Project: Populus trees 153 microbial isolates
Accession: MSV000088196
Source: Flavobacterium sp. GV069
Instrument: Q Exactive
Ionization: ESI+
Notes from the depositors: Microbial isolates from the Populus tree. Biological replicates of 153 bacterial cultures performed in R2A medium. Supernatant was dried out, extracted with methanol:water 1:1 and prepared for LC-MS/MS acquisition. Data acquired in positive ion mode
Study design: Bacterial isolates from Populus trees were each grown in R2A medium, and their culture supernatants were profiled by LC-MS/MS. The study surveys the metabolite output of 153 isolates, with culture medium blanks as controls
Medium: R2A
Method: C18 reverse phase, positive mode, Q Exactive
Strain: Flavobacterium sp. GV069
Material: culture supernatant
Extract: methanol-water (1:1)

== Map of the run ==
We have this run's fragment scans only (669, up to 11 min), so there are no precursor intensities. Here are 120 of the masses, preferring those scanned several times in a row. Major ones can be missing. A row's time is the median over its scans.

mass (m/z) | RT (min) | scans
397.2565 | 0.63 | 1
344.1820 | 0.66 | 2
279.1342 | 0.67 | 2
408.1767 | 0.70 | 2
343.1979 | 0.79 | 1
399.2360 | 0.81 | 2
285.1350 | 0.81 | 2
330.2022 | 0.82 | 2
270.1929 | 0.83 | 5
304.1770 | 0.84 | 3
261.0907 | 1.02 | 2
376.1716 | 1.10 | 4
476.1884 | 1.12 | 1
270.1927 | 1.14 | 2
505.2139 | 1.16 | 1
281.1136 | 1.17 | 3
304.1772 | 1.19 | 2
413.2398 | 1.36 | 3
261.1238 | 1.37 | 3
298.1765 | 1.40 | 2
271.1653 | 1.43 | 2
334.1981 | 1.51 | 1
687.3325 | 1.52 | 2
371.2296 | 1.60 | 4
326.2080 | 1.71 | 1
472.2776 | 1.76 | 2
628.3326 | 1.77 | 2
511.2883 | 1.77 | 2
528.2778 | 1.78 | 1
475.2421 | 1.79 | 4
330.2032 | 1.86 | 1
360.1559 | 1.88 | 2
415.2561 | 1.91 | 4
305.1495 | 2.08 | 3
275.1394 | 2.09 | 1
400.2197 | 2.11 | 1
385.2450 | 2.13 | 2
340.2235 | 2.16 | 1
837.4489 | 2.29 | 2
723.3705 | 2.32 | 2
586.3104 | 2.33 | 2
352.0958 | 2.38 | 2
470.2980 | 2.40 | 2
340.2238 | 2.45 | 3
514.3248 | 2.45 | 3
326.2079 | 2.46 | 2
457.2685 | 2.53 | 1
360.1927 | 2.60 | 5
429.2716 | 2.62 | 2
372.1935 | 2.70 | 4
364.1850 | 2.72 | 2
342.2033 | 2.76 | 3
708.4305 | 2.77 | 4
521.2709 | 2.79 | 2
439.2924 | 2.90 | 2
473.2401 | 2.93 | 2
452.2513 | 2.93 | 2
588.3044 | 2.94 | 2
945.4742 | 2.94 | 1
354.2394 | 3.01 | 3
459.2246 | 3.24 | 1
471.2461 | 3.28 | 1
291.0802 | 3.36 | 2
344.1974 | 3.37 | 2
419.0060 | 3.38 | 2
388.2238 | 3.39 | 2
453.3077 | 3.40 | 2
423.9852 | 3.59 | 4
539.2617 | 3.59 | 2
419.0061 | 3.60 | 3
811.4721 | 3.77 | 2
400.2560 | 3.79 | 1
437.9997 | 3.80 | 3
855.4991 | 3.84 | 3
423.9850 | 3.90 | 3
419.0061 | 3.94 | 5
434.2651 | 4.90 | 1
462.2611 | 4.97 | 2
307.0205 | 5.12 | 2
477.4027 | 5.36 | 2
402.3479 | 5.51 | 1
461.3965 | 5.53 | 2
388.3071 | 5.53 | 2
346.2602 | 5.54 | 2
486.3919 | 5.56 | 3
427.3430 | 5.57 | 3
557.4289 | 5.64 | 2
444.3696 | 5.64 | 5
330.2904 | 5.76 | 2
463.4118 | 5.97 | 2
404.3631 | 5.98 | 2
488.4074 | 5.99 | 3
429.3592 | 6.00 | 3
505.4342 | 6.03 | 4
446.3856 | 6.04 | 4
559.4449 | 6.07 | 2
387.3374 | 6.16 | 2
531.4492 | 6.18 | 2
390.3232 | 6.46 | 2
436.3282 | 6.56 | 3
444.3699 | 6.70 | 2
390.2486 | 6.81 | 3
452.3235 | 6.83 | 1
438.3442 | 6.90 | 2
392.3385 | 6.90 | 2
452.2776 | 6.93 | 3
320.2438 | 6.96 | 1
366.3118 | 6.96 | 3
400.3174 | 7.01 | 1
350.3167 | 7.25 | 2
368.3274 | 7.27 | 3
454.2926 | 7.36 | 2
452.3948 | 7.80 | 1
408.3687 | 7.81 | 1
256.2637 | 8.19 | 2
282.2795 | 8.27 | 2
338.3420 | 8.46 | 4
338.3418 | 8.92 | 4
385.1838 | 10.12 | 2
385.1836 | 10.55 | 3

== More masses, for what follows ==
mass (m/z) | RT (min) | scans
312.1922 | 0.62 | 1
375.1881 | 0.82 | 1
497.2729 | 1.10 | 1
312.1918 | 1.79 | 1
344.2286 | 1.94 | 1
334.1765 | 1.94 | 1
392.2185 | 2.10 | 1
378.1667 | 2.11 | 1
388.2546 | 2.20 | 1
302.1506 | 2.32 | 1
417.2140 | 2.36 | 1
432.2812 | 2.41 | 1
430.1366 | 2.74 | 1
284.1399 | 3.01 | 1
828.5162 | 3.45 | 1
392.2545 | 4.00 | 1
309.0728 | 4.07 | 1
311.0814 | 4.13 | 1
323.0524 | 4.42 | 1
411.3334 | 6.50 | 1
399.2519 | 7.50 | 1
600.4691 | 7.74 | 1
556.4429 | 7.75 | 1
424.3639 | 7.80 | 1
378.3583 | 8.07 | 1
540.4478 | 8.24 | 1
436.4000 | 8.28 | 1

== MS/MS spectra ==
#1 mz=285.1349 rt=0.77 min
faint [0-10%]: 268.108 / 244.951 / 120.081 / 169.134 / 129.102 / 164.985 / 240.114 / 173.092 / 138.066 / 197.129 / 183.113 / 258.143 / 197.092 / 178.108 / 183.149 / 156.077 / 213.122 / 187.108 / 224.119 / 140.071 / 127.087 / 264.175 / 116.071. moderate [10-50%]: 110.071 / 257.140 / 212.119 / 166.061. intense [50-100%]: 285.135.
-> Tentatively CYCLO(-HIS-PHE), O=C1NC(Cc2cnc[nH]2)C(=O)NC1Cc1ccccc1 or a related isomer (C15H16N4O2, [M+H]+). Class: Carboxylic acids and derivatives.
Peaks:
110.071: C5H8N3+
120.081: C8H10N+
138.066: C6H8N3O+
156.077: C6H10N3O2+
166.061: C7H8N3O2+
212.119: C13H14N3+
240.114: C14H14N3O+
257.140: C14H17N4O+
268.108: C15H14N3O2+
285.135: C15H17N4O2+ (precursor)

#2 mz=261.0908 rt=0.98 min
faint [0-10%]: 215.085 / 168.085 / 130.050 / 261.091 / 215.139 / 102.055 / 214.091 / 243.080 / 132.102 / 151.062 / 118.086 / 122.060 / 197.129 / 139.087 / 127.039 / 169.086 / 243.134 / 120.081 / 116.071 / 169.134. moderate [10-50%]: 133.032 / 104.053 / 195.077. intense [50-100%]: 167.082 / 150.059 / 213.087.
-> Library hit: PyroGlu-Met; C10H16N2O4S; [M+H]+; CSCCC(NC(=O)C1CCC(=O)N1)C(=O)O. Isomers are not excluded. Class: Organic acids and derivatives / Carboxylic acids and derivatives.
Peaks:
102.055: C4H8NO2+
104.053: C4H10NS+
116.071: C5H10NO2+
118.086: C5H12NO2+
120.081: C8H10N+
122.060: C7H8NO+
130.050: C5H8NO3+
132.102: C6H14NO2+
133.032: C5H9O2S+
139.087: C7H11N2O+
150.059: C5H12NO2S+
167.082: C8H11N2O2+
169.134: C9H17N2O+
195.077: C9H11N2O3+
213.087: C9H13N2O4+
215.085: C9H15N2O2S+
243.080: C10H15N2O3S+
261.091: C10H17N2O4S+ (precursor)

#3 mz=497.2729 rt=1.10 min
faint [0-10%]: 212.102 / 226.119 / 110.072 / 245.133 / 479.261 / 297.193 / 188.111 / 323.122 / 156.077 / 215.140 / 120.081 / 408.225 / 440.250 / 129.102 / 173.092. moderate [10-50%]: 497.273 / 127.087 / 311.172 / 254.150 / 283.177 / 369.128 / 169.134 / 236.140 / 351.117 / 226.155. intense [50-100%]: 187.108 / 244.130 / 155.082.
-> [M+H]+ of C22H36N6O7; probably CC(NC(=O)C1CCCN1C(=O)CNC(=O)C(NC(=O)C1CCCN1C(=O)CN)C(C)C)C(=O)O or a near isomer. Class: Polypeptides.
Peaks:
110.072: C5H8N3+
120.081: C8H10N+
127.087: C6H11N2O+
155.082: C7H11N2O2+
156.077: C6H10N3O2+
169.134: C9H17N2O+
187.108: C8H15N2O3+
212.102: C9H14N3O3+
215.140: C10H19N2O3+
226.119: C10H16N3O3+
226.155: C11H20N3O2+
236.140: C12H18N3O2+
244.130: C10H18N3O4+
254.150: C12H20N3O3+
283.177: C13H23N4O3+
297.193: C14H25N4O3+
311.172: C14H23N4O4+
351.117: C14H17N5O6+•
369.128: C14H19N5O7+•
408.225: C19H30N5O5+
479.261: C22H35N6O6+
497.273: C22H37N6O7+ (precursor)

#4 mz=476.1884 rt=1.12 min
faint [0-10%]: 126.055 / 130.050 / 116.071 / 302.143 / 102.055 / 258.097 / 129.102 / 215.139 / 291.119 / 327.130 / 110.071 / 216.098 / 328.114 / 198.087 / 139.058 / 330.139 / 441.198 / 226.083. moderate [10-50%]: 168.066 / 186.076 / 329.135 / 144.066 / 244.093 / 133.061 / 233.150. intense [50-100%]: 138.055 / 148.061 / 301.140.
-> Level 3: C19H29N3O11 | [M+H]+ | (anNAM)-Ae or isomer | CC(=O)NC1C2OCC(O2)C(O)C1OC(C)C(=O)NC(C)C(=O)NC(CCC(=O)O)C(=O)O. Belongs to Carboxylic acids and derivatives.
Peaks:
102.055: C4H8NO2+
116.071: C5H10NO2+
126.055: C6H8NO2+
129.102: C6H13N2O+
130.050: C5H8NO3+
138.055: C7H8NO2+
144.066: C6H10NO3+
148.061: C5H10NO4+
168.066: C8H10NO3+
186.076: C8H12NO4+
258.097: C11H16NO6+
301.140: C13H21N2O6+
329.135: C14H21N2O7+

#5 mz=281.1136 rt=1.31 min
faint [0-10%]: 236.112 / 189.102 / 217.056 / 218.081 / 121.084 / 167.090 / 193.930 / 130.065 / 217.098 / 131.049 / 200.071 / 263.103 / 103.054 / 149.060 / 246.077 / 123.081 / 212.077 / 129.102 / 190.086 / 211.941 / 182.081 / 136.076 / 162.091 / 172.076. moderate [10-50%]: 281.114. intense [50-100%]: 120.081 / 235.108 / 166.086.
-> [M+H]+ of C13H16N2O5. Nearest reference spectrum Asp-Phe, C(N)(CC(=O)O)C(=O)NC(Cc1ccccc1)C(=O)O; the fit is partial, so an isomer is as likely. Compound class: Organic acids and derivatives / Carboxylic acids and derivatives.
Peaks:
103.054: C8H7+
120.081: C8H10N+
130.065: C9H8N+
131.049: C9H7O+
149.060: C9H9O2+
166.086: C9H12NO2+
172.076: C11H10NO+
200.071: C12H10NO2+
217.098: C12H13N2O2+
235.108: C12H15N2O3+
246.077: C13H12NO4+
281.114: C13H17N2O5+ (precursor)

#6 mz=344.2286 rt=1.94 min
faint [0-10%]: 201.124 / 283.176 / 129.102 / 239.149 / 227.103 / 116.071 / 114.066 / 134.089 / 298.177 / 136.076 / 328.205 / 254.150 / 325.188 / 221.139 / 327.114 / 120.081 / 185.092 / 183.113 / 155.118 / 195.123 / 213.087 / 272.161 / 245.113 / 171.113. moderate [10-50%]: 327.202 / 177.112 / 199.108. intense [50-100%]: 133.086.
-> Likely heptaethylene glycol, OCCOCCOCCOCCOCCOCCOCCO (C14H30O8, [M+NH4]+). Class: Organooxygen compounds.
Peaks:
133.086: C6H13O3+
177.112: C8H17O4+
239.149: C10H23O6+
283.176: C12H27O7+
327.202: C14H31O8+
Possible structures for C14H30O8 [M+NH4]+ (probability):
79% heptaethylene glycol, OCCOCCOCCOCCOCCOCCOCCO
21% none of these

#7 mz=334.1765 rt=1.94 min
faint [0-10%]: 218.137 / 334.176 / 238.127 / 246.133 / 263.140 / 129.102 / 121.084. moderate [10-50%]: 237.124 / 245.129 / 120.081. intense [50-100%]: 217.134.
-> Tentatively Pro-Phe-Ala, CC(NC(=O)C(Cc1ccccc1)NC(=O)C1CCCN1)C(=O)O or a related isomer (C17H23N3O4, [M+H]+). Class: Polypeptides.
Peaks:
120.081: C8H10N+
217.134: C13H17N2O+
237.124: C12H17N2O3+
245.129: C14H17N2O2+
334.176: C17H24N3O4+ (precursor)
Possible structures for C17H23N3O4 [M+H]+ (probability):
39% Pro-Phe-Ala, CC(NC(=O)C(Cc1ccccc1)NC(=O)C1CCCN1)C(=O)O
61% none of these

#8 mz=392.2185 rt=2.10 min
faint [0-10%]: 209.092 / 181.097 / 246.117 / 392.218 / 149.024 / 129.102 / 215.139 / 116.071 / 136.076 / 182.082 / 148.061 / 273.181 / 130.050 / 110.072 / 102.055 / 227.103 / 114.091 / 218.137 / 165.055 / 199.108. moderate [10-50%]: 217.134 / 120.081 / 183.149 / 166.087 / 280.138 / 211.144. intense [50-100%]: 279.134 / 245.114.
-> Tentatively Ile-Pro-Tyr, CCC(C)C(N)C(=O)N1CCCC1C(=O)NC(Cc1ccc(O)cc1)C(=O)O or a related isomer (C20H29N3O5, [M+H]+). Class: Carboxylic acids and derivatives.
Peaks:
120.081: C8H10N+
149.024: C8H5O3+
166.087: C9H12NO2+
181.097: C9H13N2O2+
183.149: C10H19N2O+
209.092: C10H13N2O3+
211.144: C11H19N2O2+
217.134: C13H17N2O+
245.114: C10H17N2O5+
279.134: C14H19N2O4+
392.218: C20H30N3O5+ (precursor)
Possible structures for C20H29N3O5 [M+H]+ (probability):
15% Ile-Pro-Tyr, CCC(C)C(N)C(=O)N1CCCC1C(=O)NC(Cc1ccc(O)cc1)C(=O)O
11% Leu-Pro-Tyr, CC(C)CC(N)C(=O)N1CCCC1C(=O)NC(Cc1ccc(O)cc1)C(=O)O
74% none of these

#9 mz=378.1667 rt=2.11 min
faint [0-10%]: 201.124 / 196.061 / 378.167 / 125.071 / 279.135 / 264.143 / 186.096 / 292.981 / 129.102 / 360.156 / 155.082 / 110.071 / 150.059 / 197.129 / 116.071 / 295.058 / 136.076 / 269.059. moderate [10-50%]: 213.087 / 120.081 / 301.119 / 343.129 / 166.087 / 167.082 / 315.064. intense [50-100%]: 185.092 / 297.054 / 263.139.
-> Tentatively Asp-Pro-Phe, NC(CC(=O)O)C(=O)N1CCCC1C(=O)NC(Cc1ccccc1)C(=O)O or a related isomer (C18H23N3O6, [M+H]+).
Peaks:
120.081: C8H10N+
125.071: C6H9N2O+
166.087: C9H12NO2+
167.082: C8H11N2O2+
185.092: C8H13N2O3+
196.061: C9H10NO4+
201.124: C9H17N2O3+
213.087: C9H13N2O4+
263.139: C14H19N2O3+
279.135: C14H19N2O4+
301.119: C16H17N2O4+
343.129: C18H19N2O5+
378.167: C18H24N3O6+ (precursor)
Possible structures for C18H23N3O6 [M+H]+ (probability):
27% Asp-Pro-Phe, NC(CC(=O)O)C(=O)N1CCCC1C(=O)NC(Cc1ccccc1)C(=O)O
73% none of these

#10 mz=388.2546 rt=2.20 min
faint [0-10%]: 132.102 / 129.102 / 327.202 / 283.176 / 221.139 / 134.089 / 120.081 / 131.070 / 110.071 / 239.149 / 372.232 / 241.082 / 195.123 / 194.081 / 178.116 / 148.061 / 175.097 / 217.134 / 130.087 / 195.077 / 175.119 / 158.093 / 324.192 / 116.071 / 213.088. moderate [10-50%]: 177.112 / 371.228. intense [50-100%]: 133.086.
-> Likely Octaethylene glycol, OCCOCCOCCOCCOCCOCCOCCOCCO (C16H34O9, [M+NH4]+). Class: Organooxygen compounds.
Peaks:
133.086: C6H13O3+
177.112: C8H17O4+
283.176: C12H27O7+
327.202: C14H31O8+
371.228: C16H35O9+
Possible structures for C16H34O9 [M+NH4]+ (probability):
90% Octaethylene glycol, OCCOCCOCCOCCOCCOCCOCCOCCO
10% none of these

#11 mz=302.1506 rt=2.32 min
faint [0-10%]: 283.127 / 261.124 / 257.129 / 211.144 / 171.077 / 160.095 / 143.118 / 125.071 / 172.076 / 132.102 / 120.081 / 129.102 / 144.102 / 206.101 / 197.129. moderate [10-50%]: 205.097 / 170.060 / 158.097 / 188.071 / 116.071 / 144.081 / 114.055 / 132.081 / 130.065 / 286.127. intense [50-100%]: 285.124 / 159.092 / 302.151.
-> Tentatively trp-pro, NC(Cc1c[nH]c2ccccc12)C(=O)N1CCCC1C(=O)O or a related isomer (C16H19N3O3, [M+H]+). Class: Carboxylic acids and derivatives.
Peaks:
114.055: C5H8NO2+
116.071: C5H10NO2+
120.081: C8H10N+
125.071: C6H9N2O+
129.102: C6H13N2O+
130.065: C9H8N+
132.081: C9H10N+
132.102: C6H14NO2+
143.118: C7H15N2O+
144.081: C10H10N+
158.097: C11H12N+
159.092: C10H11N2+
170.060: C11H8NO+
171.077: C7H11N2O3+
172.076: C11H10NO+
188.071: C11H10NO2+
205.097: C11H13N2O2+
257.129: C15H17N2O2+
261.124: C14H17N2O3+
285.124: C16H17N2O3+
302.151: C16H20N3O3+ (precursor)

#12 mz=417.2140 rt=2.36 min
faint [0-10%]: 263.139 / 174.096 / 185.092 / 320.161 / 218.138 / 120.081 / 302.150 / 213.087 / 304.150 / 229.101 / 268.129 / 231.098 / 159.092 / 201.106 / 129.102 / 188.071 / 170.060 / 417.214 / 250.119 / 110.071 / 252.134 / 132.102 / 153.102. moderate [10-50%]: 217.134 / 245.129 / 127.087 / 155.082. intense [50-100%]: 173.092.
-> Tentatively O=C(O)CNC(=O)C1CCCN1C(=O)C(Cc1ccccc1)NC(=O)C1CCCN1 or a related isomer (C21H28N4O5, [M+H]+).
Peaks:
127.087: C6H11N2O+
155.082: C7H11N2O2+
173.092: C7H13N2O3+
185.092: C8H13N2O3+
217.134: C13H17N2O+
245.129: C14H17N2O2+
263.139: C14H19N2O3+
320.161: C16H22N3O4+
417.214: C21H29N4O5+ (precursor)

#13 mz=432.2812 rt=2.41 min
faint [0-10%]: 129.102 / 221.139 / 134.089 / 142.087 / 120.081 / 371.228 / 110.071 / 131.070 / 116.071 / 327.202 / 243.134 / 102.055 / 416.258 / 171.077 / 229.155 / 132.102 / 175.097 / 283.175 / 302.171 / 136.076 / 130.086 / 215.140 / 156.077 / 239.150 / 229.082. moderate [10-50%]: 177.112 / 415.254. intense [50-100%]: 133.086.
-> Likely Nonaethylene glycol, OCCOCCOCCOCCOCCOCCOCCOCCOCCO (C18H38O10, [M+NH4]+). Class: Organooxygen compounds.
Peaks:
133.086: C6H13O3+
177.112: C8H17O4+
221.139: C10H21O5+
415.254: C18H39O10+
Possible structures for C18H38O10 [M+NH4]+ (probability):
90% Nonaethylene glycol, OCCOCCOCCOCCOCCOCCOCCOCCOCCO
10% none of these

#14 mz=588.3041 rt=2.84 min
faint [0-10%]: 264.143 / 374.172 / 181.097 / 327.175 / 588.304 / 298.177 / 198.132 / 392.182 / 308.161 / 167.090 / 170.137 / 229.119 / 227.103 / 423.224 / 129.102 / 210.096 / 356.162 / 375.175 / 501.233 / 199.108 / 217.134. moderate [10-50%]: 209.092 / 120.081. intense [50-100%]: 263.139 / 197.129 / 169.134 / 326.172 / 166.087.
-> [M+H]+ of C29H41N5O8; probably CC(C)C(NC(=O)C1CCCN1)C(=O)NC(CCC(=O)O)C(=O)N1CCCC1C(=O)NC(Cc1ccccc1)C(=O)O or a near isomer. Class: Polypeptides.
Peaks:
120.081: C8H10N+
166.087: C9H12NO2+
169.134: C9H17N2O+
181.097: C9H13N2O2+
197.129: C10H17N2O2+
209.092: C10H13N2O3+
263.139: C14H19N2O3+
298.177: C14H24N3O4+
308.161: C15H22N3O4+
326.172: C15H24N3O5+
374.172: C19H24N3O5+
392.182: C19H26N3O6+
588.304: C29H42N5O8+ (precursor)

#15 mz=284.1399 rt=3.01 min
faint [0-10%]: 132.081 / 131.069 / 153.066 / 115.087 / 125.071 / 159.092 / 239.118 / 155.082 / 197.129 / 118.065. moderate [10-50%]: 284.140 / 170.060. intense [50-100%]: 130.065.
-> [M+H]+ of cyclo(L-Trp-L-Pro) (C16H17N3O2); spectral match. O=C1NC(Cc2c[nH]c3ccccc23)C(=O)N2CCCC12. Belongs to Organic acids and derivatives / Carboxylic acids and derivatives.
Peaks:
115.087: C5H11N2O+
118.065: C8H8N+
125.071: C6H9N2O+
130.065: C9H8N+ indolylmethyl (quinolinium)
132.081: C9H10N+
153.066: C7H9N2O2+
155.082: C7H11N2O2+
159.092: C10H11N2+ tryptophan immonium
170.060: C11H8NO+
239.118: C15H15N2O+
284.140: C16H18N3O2+ (precursor)

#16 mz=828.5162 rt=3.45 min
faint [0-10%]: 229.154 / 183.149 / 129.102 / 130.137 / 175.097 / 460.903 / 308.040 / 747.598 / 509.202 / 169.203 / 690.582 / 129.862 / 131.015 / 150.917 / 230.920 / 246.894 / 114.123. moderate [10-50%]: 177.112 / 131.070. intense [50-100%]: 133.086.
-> Tentatively OCCOCCOCCOCCOCCOCCOCCOCCOCCOCCOCCOCCOCCOCCOCCOCCOCCOCCO (C36H74O19, [M+NH4]+). A better scan would help confirm this.
Peaks:
131.070: C6H11O3+
133.086: C6H13O3+
177.112: C8H17O4+
Possible structures for C36H74O19 [M+NH4]+ (probability):
66% OCCOCCOCCOCCOCCOCCOCCOCCOCCOCCOCCOCCOCCOCCOCCOCCOCCOCCO
34% none of these

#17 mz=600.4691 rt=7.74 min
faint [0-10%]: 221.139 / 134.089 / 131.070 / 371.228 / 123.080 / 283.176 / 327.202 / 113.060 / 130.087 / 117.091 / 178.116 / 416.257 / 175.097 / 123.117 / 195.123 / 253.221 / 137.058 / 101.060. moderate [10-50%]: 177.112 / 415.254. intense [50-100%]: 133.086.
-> [M+NH4]+ of C30H62O10; probably Polidocanol, CCCCCCCCCCCCOCCOCCOCCOCCOCCOCCOCCOCCOCCO or a near isomer. Class: Organooxygen compounds.
Peaks:
131.070: C6H11O3+
133.086: C6H13O3+
177.112: C8H17O4+
221.139: C10H21O5+
415.254: C18H39O10+

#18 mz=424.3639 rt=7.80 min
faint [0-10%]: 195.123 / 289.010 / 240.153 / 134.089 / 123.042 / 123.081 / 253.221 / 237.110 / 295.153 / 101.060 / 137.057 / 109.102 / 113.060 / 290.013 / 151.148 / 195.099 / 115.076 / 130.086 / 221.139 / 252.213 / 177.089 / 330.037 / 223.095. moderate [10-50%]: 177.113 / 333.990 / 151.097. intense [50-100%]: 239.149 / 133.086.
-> [M+NH4]+ of C22H46O6; probably Laureth-5, CCCCCCCCCCCCOCCOCCOCCOCCOCCO or a near isomer. Class: Organooxygen compounds.
Peaks:
151.097: C6H15O4+
195.123: C8H19O5+
239.149: C10H23O6+
Possible structures for C22H46O6 [M+NH4]+ (probability):
44% Laureth-5, CCCCCCCCCCCCOCCOCCOCCOCCOCCO
17% CCCCCCCCCCC(C)OCCOCCOCCOCCOCCO
4% CCCCCCCCCC(CC)OCCOCCOCCOCCOCCO
3% CCCCCCCC(CCCC)OCCOCCOCCOCCOCCO
32% none of these

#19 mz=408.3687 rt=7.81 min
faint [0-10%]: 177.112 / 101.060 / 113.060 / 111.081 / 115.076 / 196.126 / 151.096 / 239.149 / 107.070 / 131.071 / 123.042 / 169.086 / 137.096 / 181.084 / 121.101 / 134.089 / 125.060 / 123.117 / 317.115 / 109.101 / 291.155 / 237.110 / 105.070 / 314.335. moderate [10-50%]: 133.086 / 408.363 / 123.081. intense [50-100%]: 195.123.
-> Tentatively 2-[2-[2-(2-tetradecoxyethoxy)ethoxy]ethoxy]ethanol, CCCCCCCCCCCCCCOCCOCCOCCOCCO or a related isomer (C22H46O5, [M+NH4]+).
Peaks:
101.060: C5H9O2+
107.070: C4H11O3+
111.081: C7H11O+
113.060: C6H9O2+
115.076: C6H11O2+
123.081: C8H11O+
131.071: C6H11O3+
151.096: C6H15O4+
195.123: C8H19O5+

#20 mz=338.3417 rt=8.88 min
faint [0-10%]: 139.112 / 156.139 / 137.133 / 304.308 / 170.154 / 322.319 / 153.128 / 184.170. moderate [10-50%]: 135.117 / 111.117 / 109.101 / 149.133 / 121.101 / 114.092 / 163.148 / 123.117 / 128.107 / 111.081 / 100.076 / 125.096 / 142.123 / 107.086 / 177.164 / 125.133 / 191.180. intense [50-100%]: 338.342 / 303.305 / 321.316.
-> FA 22:1 amide, C22H43NO, [M+H]+ (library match). The chain is known only by its carbons and double bonds. Belongs to fatty acid amide.
Peaks:
109.101: C8H13+
111.117: C8H15+
114.092: C6H12NO+
121.101: C9H13+
123.117: C9H15+
125.133: C9H17+
128.107: C7H14NO+
135.117: C10H15+
137.133: C10H17+
139.112: C9H15O+
142.123: C8H16NO+
149.133: C11H17+
153.128: C10H17O+
156.139: C9H18NO+
163.148: C12H19+
170.154: C10H20NO+
177.164: C13H21+
184.170: C11H22NO+
303.305: C22H39+
321.316: C22H41O+
338.342: C22H44NO+ (precursor)

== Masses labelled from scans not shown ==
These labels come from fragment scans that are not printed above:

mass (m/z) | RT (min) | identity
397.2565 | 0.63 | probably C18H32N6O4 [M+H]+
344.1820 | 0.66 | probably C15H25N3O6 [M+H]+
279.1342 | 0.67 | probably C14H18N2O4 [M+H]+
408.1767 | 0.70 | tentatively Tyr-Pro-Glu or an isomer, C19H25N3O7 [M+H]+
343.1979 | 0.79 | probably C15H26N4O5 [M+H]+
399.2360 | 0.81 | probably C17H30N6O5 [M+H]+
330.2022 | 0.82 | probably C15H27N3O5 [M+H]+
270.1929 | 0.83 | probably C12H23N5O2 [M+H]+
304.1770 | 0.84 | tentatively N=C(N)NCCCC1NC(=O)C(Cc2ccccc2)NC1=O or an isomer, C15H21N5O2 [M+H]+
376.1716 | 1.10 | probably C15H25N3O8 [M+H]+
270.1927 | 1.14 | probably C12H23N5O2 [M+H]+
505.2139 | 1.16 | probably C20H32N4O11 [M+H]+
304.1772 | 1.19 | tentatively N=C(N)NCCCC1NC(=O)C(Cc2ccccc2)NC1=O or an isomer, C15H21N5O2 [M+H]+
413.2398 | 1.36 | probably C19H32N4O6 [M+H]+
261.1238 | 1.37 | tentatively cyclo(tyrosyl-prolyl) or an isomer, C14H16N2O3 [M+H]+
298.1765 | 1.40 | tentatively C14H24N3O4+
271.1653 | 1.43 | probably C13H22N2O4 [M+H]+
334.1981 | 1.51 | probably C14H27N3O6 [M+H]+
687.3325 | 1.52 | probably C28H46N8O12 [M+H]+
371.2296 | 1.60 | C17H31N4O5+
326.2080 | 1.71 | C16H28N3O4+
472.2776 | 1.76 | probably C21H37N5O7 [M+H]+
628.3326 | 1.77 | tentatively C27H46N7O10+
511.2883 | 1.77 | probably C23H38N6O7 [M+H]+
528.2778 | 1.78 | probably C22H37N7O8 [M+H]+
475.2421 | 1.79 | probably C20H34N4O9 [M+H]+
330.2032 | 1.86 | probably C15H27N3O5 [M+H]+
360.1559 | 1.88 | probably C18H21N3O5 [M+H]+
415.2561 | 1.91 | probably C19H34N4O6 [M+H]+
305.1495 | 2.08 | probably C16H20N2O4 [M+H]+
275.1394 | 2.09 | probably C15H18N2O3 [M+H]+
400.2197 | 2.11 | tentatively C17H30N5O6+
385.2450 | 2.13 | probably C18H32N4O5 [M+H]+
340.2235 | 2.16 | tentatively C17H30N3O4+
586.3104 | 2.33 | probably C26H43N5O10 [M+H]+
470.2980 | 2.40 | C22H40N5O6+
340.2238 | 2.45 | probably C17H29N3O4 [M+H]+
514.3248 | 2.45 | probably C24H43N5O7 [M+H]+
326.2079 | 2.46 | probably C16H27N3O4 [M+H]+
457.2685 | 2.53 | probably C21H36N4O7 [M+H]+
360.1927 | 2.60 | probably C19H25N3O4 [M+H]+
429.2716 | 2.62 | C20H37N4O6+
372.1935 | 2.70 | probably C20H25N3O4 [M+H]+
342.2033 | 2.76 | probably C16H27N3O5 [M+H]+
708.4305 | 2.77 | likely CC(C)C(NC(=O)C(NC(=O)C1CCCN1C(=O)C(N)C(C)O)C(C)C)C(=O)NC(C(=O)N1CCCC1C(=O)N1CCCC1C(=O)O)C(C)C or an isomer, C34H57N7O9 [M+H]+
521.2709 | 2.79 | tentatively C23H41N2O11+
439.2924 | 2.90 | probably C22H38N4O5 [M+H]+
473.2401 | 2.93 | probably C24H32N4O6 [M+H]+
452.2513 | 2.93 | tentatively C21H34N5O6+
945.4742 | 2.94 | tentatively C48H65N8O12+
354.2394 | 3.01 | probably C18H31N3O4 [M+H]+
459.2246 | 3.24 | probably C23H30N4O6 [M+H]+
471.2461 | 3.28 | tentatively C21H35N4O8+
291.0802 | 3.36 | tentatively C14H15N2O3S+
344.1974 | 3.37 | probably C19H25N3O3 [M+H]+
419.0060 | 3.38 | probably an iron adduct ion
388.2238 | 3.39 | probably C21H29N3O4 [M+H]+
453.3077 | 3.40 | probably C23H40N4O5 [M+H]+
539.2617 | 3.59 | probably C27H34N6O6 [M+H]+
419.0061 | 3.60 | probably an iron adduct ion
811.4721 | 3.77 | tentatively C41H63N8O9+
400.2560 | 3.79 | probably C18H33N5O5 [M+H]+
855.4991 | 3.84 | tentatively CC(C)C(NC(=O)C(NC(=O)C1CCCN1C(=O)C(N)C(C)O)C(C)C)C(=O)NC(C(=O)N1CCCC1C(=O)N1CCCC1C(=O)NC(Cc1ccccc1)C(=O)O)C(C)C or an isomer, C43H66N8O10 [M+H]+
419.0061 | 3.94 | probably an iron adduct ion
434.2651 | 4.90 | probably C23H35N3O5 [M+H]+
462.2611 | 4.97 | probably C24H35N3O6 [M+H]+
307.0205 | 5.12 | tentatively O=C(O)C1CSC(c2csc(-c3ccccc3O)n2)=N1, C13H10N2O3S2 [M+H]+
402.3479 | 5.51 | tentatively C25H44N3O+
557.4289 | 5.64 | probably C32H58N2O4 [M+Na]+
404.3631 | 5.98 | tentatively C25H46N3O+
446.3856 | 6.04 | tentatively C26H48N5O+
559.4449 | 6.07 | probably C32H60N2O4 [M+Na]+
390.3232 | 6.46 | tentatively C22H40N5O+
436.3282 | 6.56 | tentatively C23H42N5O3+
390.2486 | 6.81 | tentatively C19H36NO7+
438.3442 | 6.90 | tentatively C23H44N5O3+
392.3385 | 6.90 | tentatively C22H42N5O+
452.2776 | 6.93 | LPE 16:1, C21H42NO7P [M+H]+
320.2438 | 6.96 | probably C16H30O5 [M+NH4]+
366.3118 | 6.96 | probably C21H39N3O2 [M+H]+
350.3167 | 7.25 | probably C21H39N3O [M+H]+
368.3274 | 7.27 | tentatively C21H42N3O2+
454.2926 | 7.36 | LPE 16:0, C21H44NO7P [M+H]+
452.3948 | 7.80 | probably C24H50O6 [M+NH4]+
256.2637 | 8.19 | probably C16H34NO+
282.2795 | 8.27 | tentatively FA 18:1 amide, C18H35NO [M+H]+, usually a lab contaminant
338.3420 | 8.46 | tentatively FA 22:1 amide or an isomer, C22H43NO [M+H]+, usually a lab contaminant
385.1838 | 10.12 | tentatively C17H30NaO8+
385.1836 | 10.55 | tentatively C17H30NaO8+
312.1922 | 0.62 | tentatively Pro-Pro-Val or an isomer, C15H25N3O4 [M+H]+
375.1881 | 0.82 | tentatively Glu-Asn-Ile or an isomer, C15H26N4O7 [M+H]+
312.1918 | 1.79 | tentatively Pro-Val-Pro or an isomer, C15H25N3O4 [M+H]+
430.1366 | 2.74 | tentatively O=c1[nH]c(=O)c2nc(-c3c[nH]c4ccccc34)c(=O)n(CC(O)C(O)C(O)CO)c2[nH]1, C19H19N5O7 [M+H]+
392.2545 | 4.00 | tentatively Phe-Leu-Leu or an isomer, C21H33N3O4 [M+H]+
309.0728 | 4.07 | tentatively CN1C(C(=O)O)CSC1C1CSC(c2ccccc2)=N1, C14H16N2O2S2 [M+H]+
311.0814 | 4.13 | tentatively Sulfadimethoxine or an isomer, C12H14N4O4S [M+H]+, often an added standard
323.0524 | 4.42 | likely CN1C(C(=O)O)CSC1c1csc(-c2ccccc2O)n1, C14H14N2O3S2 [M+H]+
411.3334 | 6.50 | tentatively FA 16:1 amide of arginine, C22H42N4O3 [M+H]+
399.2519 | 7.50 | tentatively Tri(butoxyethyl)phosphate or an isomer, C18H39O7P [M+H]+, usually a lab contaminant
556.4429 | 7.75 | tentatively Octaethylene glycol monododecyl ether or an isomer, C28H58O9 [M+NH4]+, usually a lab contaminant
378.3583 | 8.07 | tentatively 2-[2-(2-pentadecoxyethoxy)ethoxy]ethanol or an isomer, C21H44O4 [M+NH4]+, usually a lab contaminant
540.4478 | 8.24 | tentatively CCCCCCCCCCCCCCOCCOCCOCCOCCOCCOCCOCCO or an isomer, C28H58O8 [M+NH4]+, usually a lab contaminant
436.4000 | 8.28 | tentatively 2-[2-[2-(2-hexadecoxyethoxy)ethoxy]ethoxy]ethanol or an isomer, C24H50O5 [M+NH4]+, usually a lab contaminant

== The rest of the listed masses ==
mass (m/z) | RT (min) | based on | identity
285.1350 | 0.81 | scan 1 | tentatively CYCLO(-HIS-PHE) or an isomer, C15H16N4O2 [M+H]+
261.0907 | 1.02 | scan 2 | putatively PyroGlu-Met, C10H16N2O4S [M+H]+
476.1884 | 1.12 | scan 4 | tentatively (anNAM)-Ae or an isomer, C19H29N3O11 [M+H]+
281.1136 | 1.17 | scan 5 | tentatively Asp-Phe or an isomer, C13H16N2O5 [M+H]+
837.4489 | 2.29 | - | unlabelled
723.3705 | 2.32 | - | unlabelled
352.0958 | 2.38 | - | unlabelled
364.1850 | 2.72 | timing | probably [M+Na]+ of the molecule that gives 342.2033 (C16H27N3O5)
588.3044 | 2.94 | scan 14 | likely CC(C)C(NC(=O)C1CCCN1)C(=O)NC(CCC(=O)O)C(=O)N1CCCC1C(=O)NC(Cc1ccccc1)C(=O)O or an isomer, C29H41N5O8 [M+H]+
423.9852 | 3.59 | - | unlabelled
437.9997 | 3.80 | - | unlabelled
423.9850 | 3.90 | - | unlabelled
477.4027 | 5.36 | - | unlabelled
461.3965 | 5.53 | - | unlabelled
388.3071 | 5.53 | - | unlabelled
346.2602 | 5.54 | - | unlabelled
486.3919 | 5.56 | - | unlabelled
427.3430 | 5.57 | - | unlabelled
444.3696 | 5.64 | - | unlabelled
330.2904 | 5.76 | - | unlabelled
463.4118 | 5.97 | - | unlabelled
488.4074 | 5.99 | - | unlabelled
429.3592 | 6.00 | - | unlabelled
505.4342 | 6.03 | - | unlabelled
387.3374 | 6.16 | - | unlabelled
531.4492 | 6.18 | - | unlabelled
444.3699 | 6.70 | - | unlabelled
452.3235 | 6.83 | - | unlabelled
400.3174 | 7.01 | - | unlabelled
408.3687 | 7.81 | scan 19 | tentatively 2-[2-[2-(2-tetradecoxyethoxy)ethoxy]ethoxy]ethanol or an isomer, C22H46O5 [M+NH4]+, usually a lab contaminant
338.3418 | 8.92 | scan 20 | putatively FA 22:1 amide, C22H43NO [M+H]+, usually a lab contaminant
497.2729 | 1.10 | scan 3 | likely CC(NC(=O)C1CCCN1C(=O)CNC(=O)C(NC(=O)C1CCCN1C(=O)CN)C(C)C)C(=O)O or an isomer, C22H36N6O7 [M+H]+
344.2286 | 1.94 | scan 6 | likely heptaethylene glycol, C14H30O8 [M+NH4]+, usually a lab contaminant
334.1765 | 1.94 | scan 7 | tentatively Pro-Phe-Ala or an isomer, C17H23N3O4 [M+H]+
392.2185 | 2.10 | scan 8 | tentatively Ile-Pro-Tyr or an isomer, C20H29N3O5 [M+H]+
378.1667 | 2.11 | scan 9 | tentatively Asp-Pro-Phe or an isomer, C18H23N3O6 [M+H]+
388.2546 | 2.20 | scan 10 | likely Octaethylene glycol, C16H34O9 [M+NH4]+, usually a lab contaminant
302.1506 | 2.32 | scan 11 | tentatively trp-pro or an isomer, C16H19N3O3 [M+H]+
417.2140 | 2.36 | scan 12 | tentatively O=C(O)CNC(=O)C1CCCN1C(=O)C(Cc1ccccc1)NC(=O)C1CCCN1 or an isomer, C21H28N4O5 [M+H]+
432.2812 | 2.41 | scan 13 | likely Nonaethylene glycol, C18H38O10 [M+NH4]+, usually a lab contaminant
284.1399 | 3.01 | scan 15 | putatively cyclo(L-Trp-L-Pro), C16H17N3O2 [M+H]+
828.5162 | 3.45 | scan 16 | tentatively OCCOCCOCCOCCOCCOCCOCCOCCOCCOCCOCCOCCOCCOCCOCCOCCOCCOCCO, C36H74O19 [M+NH4]+, usually a lab contaminant
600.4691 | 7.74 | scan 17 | likely Polidocanol or an isomer, C30H62O10 [M+NH4]+, usually a lab contaminant
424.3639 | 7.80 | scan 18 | likely Laureth-5 or an isomer, C22H46O6 [M+NH4]+, usually a lab contaminant

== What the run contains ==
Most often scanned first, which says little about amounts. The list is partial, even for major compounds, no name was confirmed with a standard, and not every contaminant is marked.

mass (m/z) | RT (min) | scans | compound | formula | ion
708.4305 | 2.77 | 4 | likely CC(C)C(NC(=O)C(NC(=O)C1CCCN1C(=O)C(N)C(C)O)C(C)C)C(=O)NC(C(=O)N1CCCC1C(=O)N1CCCC1C(=O)O)C(C)C or an isomer | C34H57N7O9 | [M+H]+
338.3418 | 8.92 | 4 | putatively FA 22:1 amide, usually a lab contaminant | C22H43NO | [M+H]+
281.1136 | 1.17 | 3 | tentatively Asp-Phe or an isomer | C13H16N2O5 | [M+H]+
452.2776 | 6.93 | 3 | LPE 16:1 | C21H42NO7P | [M+H]+
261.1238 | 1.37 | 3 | tentatively cyclo(tyrosyl-prolyl) or an isomer | C14H16N2O3 | [M+H]+
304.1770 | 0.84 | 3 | tentatively N=C(N)NCCCC1NC(=O)C(Cc2ccccc2)NC1=O or an isomer | C15H21N5O2 | [M+H]+
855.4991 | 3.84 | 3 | tentatively CC(C)C(NC(=O)C(NC(=O)C1CCCN1C(=O)C(N)C(C)O)C(C)C)C(=O)NC(C(=O)N1CCCC1C(=O)N1CCCC1C(=O)NC(Cc1ccccc1)C(=O)O)C(C)C or an isomer | C43H66N8O10 | [M+H]+
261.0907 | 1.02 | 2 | putatively PyroGlu-Met | C10H16N2O4S | [M+H]+
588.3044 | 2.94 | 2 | likely CC(C)C(NC(=O)C1CCCN1)C(=O)NC(CCC(=O)O)C(=O)N1CCCC1C(=O)NC(Cc1ccccc1)C(=O)O or an isomer | C29H41N5O8 | [M+H]+
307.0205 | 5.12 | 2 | tentatively O=C(O)C1CSC(c2csc(-c3ccccc3O)n2)=N1 | C13H10N2O3S2 | [M+H]+
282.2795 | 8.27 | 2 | tentatively FA 18:1 amide, usually a lab contaminant | C18H35NO | [M+H]+
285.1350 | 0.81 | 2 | tentatively CYCLO(-HIS-PHE) or an isomer | C15H16N4O2 | [M+H]+
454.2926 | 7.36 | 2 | LPE 16:0 | C21H44NO7P | [M+H]+
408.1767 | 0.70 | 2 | tentatively Tyr-Pro-Glu or an isomer | C19H25N3O7 | [M+H]+
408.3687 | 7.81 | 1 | tentatively 2-[2-[2-(2-tetradecoxyethoxy)ethoxy]ethoxy]ethanol or an isomer, usually a lab contaminant | C22H46O5 | [M+NH4]+
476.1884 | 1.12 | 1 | tentatively (anNAM)-Ae or an isomer | C19H29N3O11 | [M+H]+
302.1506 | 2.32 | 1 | tentatively trp-pro or an isomer | C16H19N3O3 | [M+H]+
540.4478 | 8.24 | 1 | tentatively CCCCCCCCCCCCCCOCCOCCOCCOCCOCCOCCOCCO or an isomer, usually a lab contaminant | C28H58O8 | [M+NH4]+
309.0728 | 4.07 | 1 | tentatively CN1C(C(=O)O)CSC1C1CSC(c2ccccc2)=N1 | C14H16N2O2S2 | [M+H]+
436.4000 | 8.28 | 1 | tentatively 2-[2-[2-(2-hexadecoxyethoxy)ethoxy]ethoxy]ethanol or an isomer, usually a lab contaminant | C24H50O5 | [M+NH4]+
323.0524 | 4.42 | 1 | likely CN1C(C(=O)O)CSC1c1csc(-c2ccccc2O)n1 | C14H14N2O3S2 | [M+H]+
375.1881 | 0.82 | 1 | tentatively Glu-Asn-Ile or an isomer | C15H26N4O7 | [M+H]+
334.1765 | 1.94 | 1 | tentatively Pro-Phe-Ala or an isomer | C17H23N3O4 | [M+H]+
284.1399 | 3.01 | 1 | putatively cyclo(L-Trp-L-Pro) | C16H17N3O2 | [M+H]+
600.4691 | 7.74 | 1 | likely Polidocanol or an isomer, usually a lab contaminant | C30H62O10 | [M+NH4]+
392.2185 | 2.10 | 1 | tentatively Ile-Pro-Tyr or an isomer | C20H29N3O5 | [M+H]+
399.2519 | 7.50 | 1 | tentatively Tri(butoxyethyl)phosphate or an isomer, usually a lab contaminant | C18H39O7P | [M+H]+
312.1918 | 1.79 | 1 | tentatively Pro-Val-Pro or an isomer | C15H25N3O4 | [M+H]+
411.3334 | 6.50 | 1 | tentatively FA 16:1 amide of arginine | C22H42N4O3 | [M+H]+
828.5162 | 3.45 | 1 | tentatively OCCOCCOCCOCCOCCOCCOCCOCCOCCOCCOCCOCCOCCOCCOCCOCCOCCOCCO, usually a lab contaminant | C36H74O19 | [M+NH4]+
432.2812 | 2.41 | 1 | likely Nonaethylene glycol, usually a lab contaminant | C18H38O10 | [M+NH4]+
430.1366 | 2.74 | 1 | tentatively O=c1[nH]c(=O)c2nc(-c3c[nH]c4ccccc34)c(=O)n(CC(O)C(O)C(O)CO)c2[nH]1 | C19H19N5O7 | [M+H]+
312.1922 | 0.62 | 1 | tentatively Pro-Pro-Val or an isomer | C15H25N3O4 | [M+H]+
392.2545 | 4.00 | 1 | tentatively Phe-Leu-Leu or an isomer | C21H33N3O4 | [M+H]+
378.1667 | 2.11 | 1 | tentatively Asp-Pro-Phe or an isomer | C18H23N3O6 | [M+H]+
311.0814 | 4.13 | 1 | tentatively Sulfadimethoxine or an isomer, often an added standard | C12H14N4O4S | [M+H]+
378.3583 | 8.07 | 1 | tentatively 2-[2-(2-pentadecoxyethoxy)ethoxy]ethanol or an isomer, usually a lab contaminant | C21H44O4 | [M+NH4]+
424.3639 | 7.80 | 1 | likely Laureth-5 or an isomer, usually a lab contaminant | C22H46O6 | [M+NH4]+
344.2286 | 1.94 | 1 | likely heptaethylene glycol, usually a lab contaminant | C14H30O8 | [M+NH4]+
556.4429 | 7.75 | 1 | tentatively Octaethylene glycol monododecyl ether or an isomer, usually a lab contaminant | C28H58O9 | [M+NH4]+
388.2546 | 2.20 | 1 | likely Octaethylene glycol, usually a lab contaminant | C16H34O9 | [M+NH4]+
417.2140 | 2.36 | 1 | tentatively O=C(O)CNC(=O)C1CCCN1C(=O)C(Cc1ccccc1)NC(=O)C1CCCN1 or an isomer | C21H28N4O5 | [M+H]+
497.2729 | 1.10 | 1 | likely CC(NC(=O)C1CCCN1C(=O)CNC(=O)C(NC(=O)C1CCCN1C(=O)CN)C(C)C)C(=O)O or an isomer | C22H36N6O7 | [M+H]+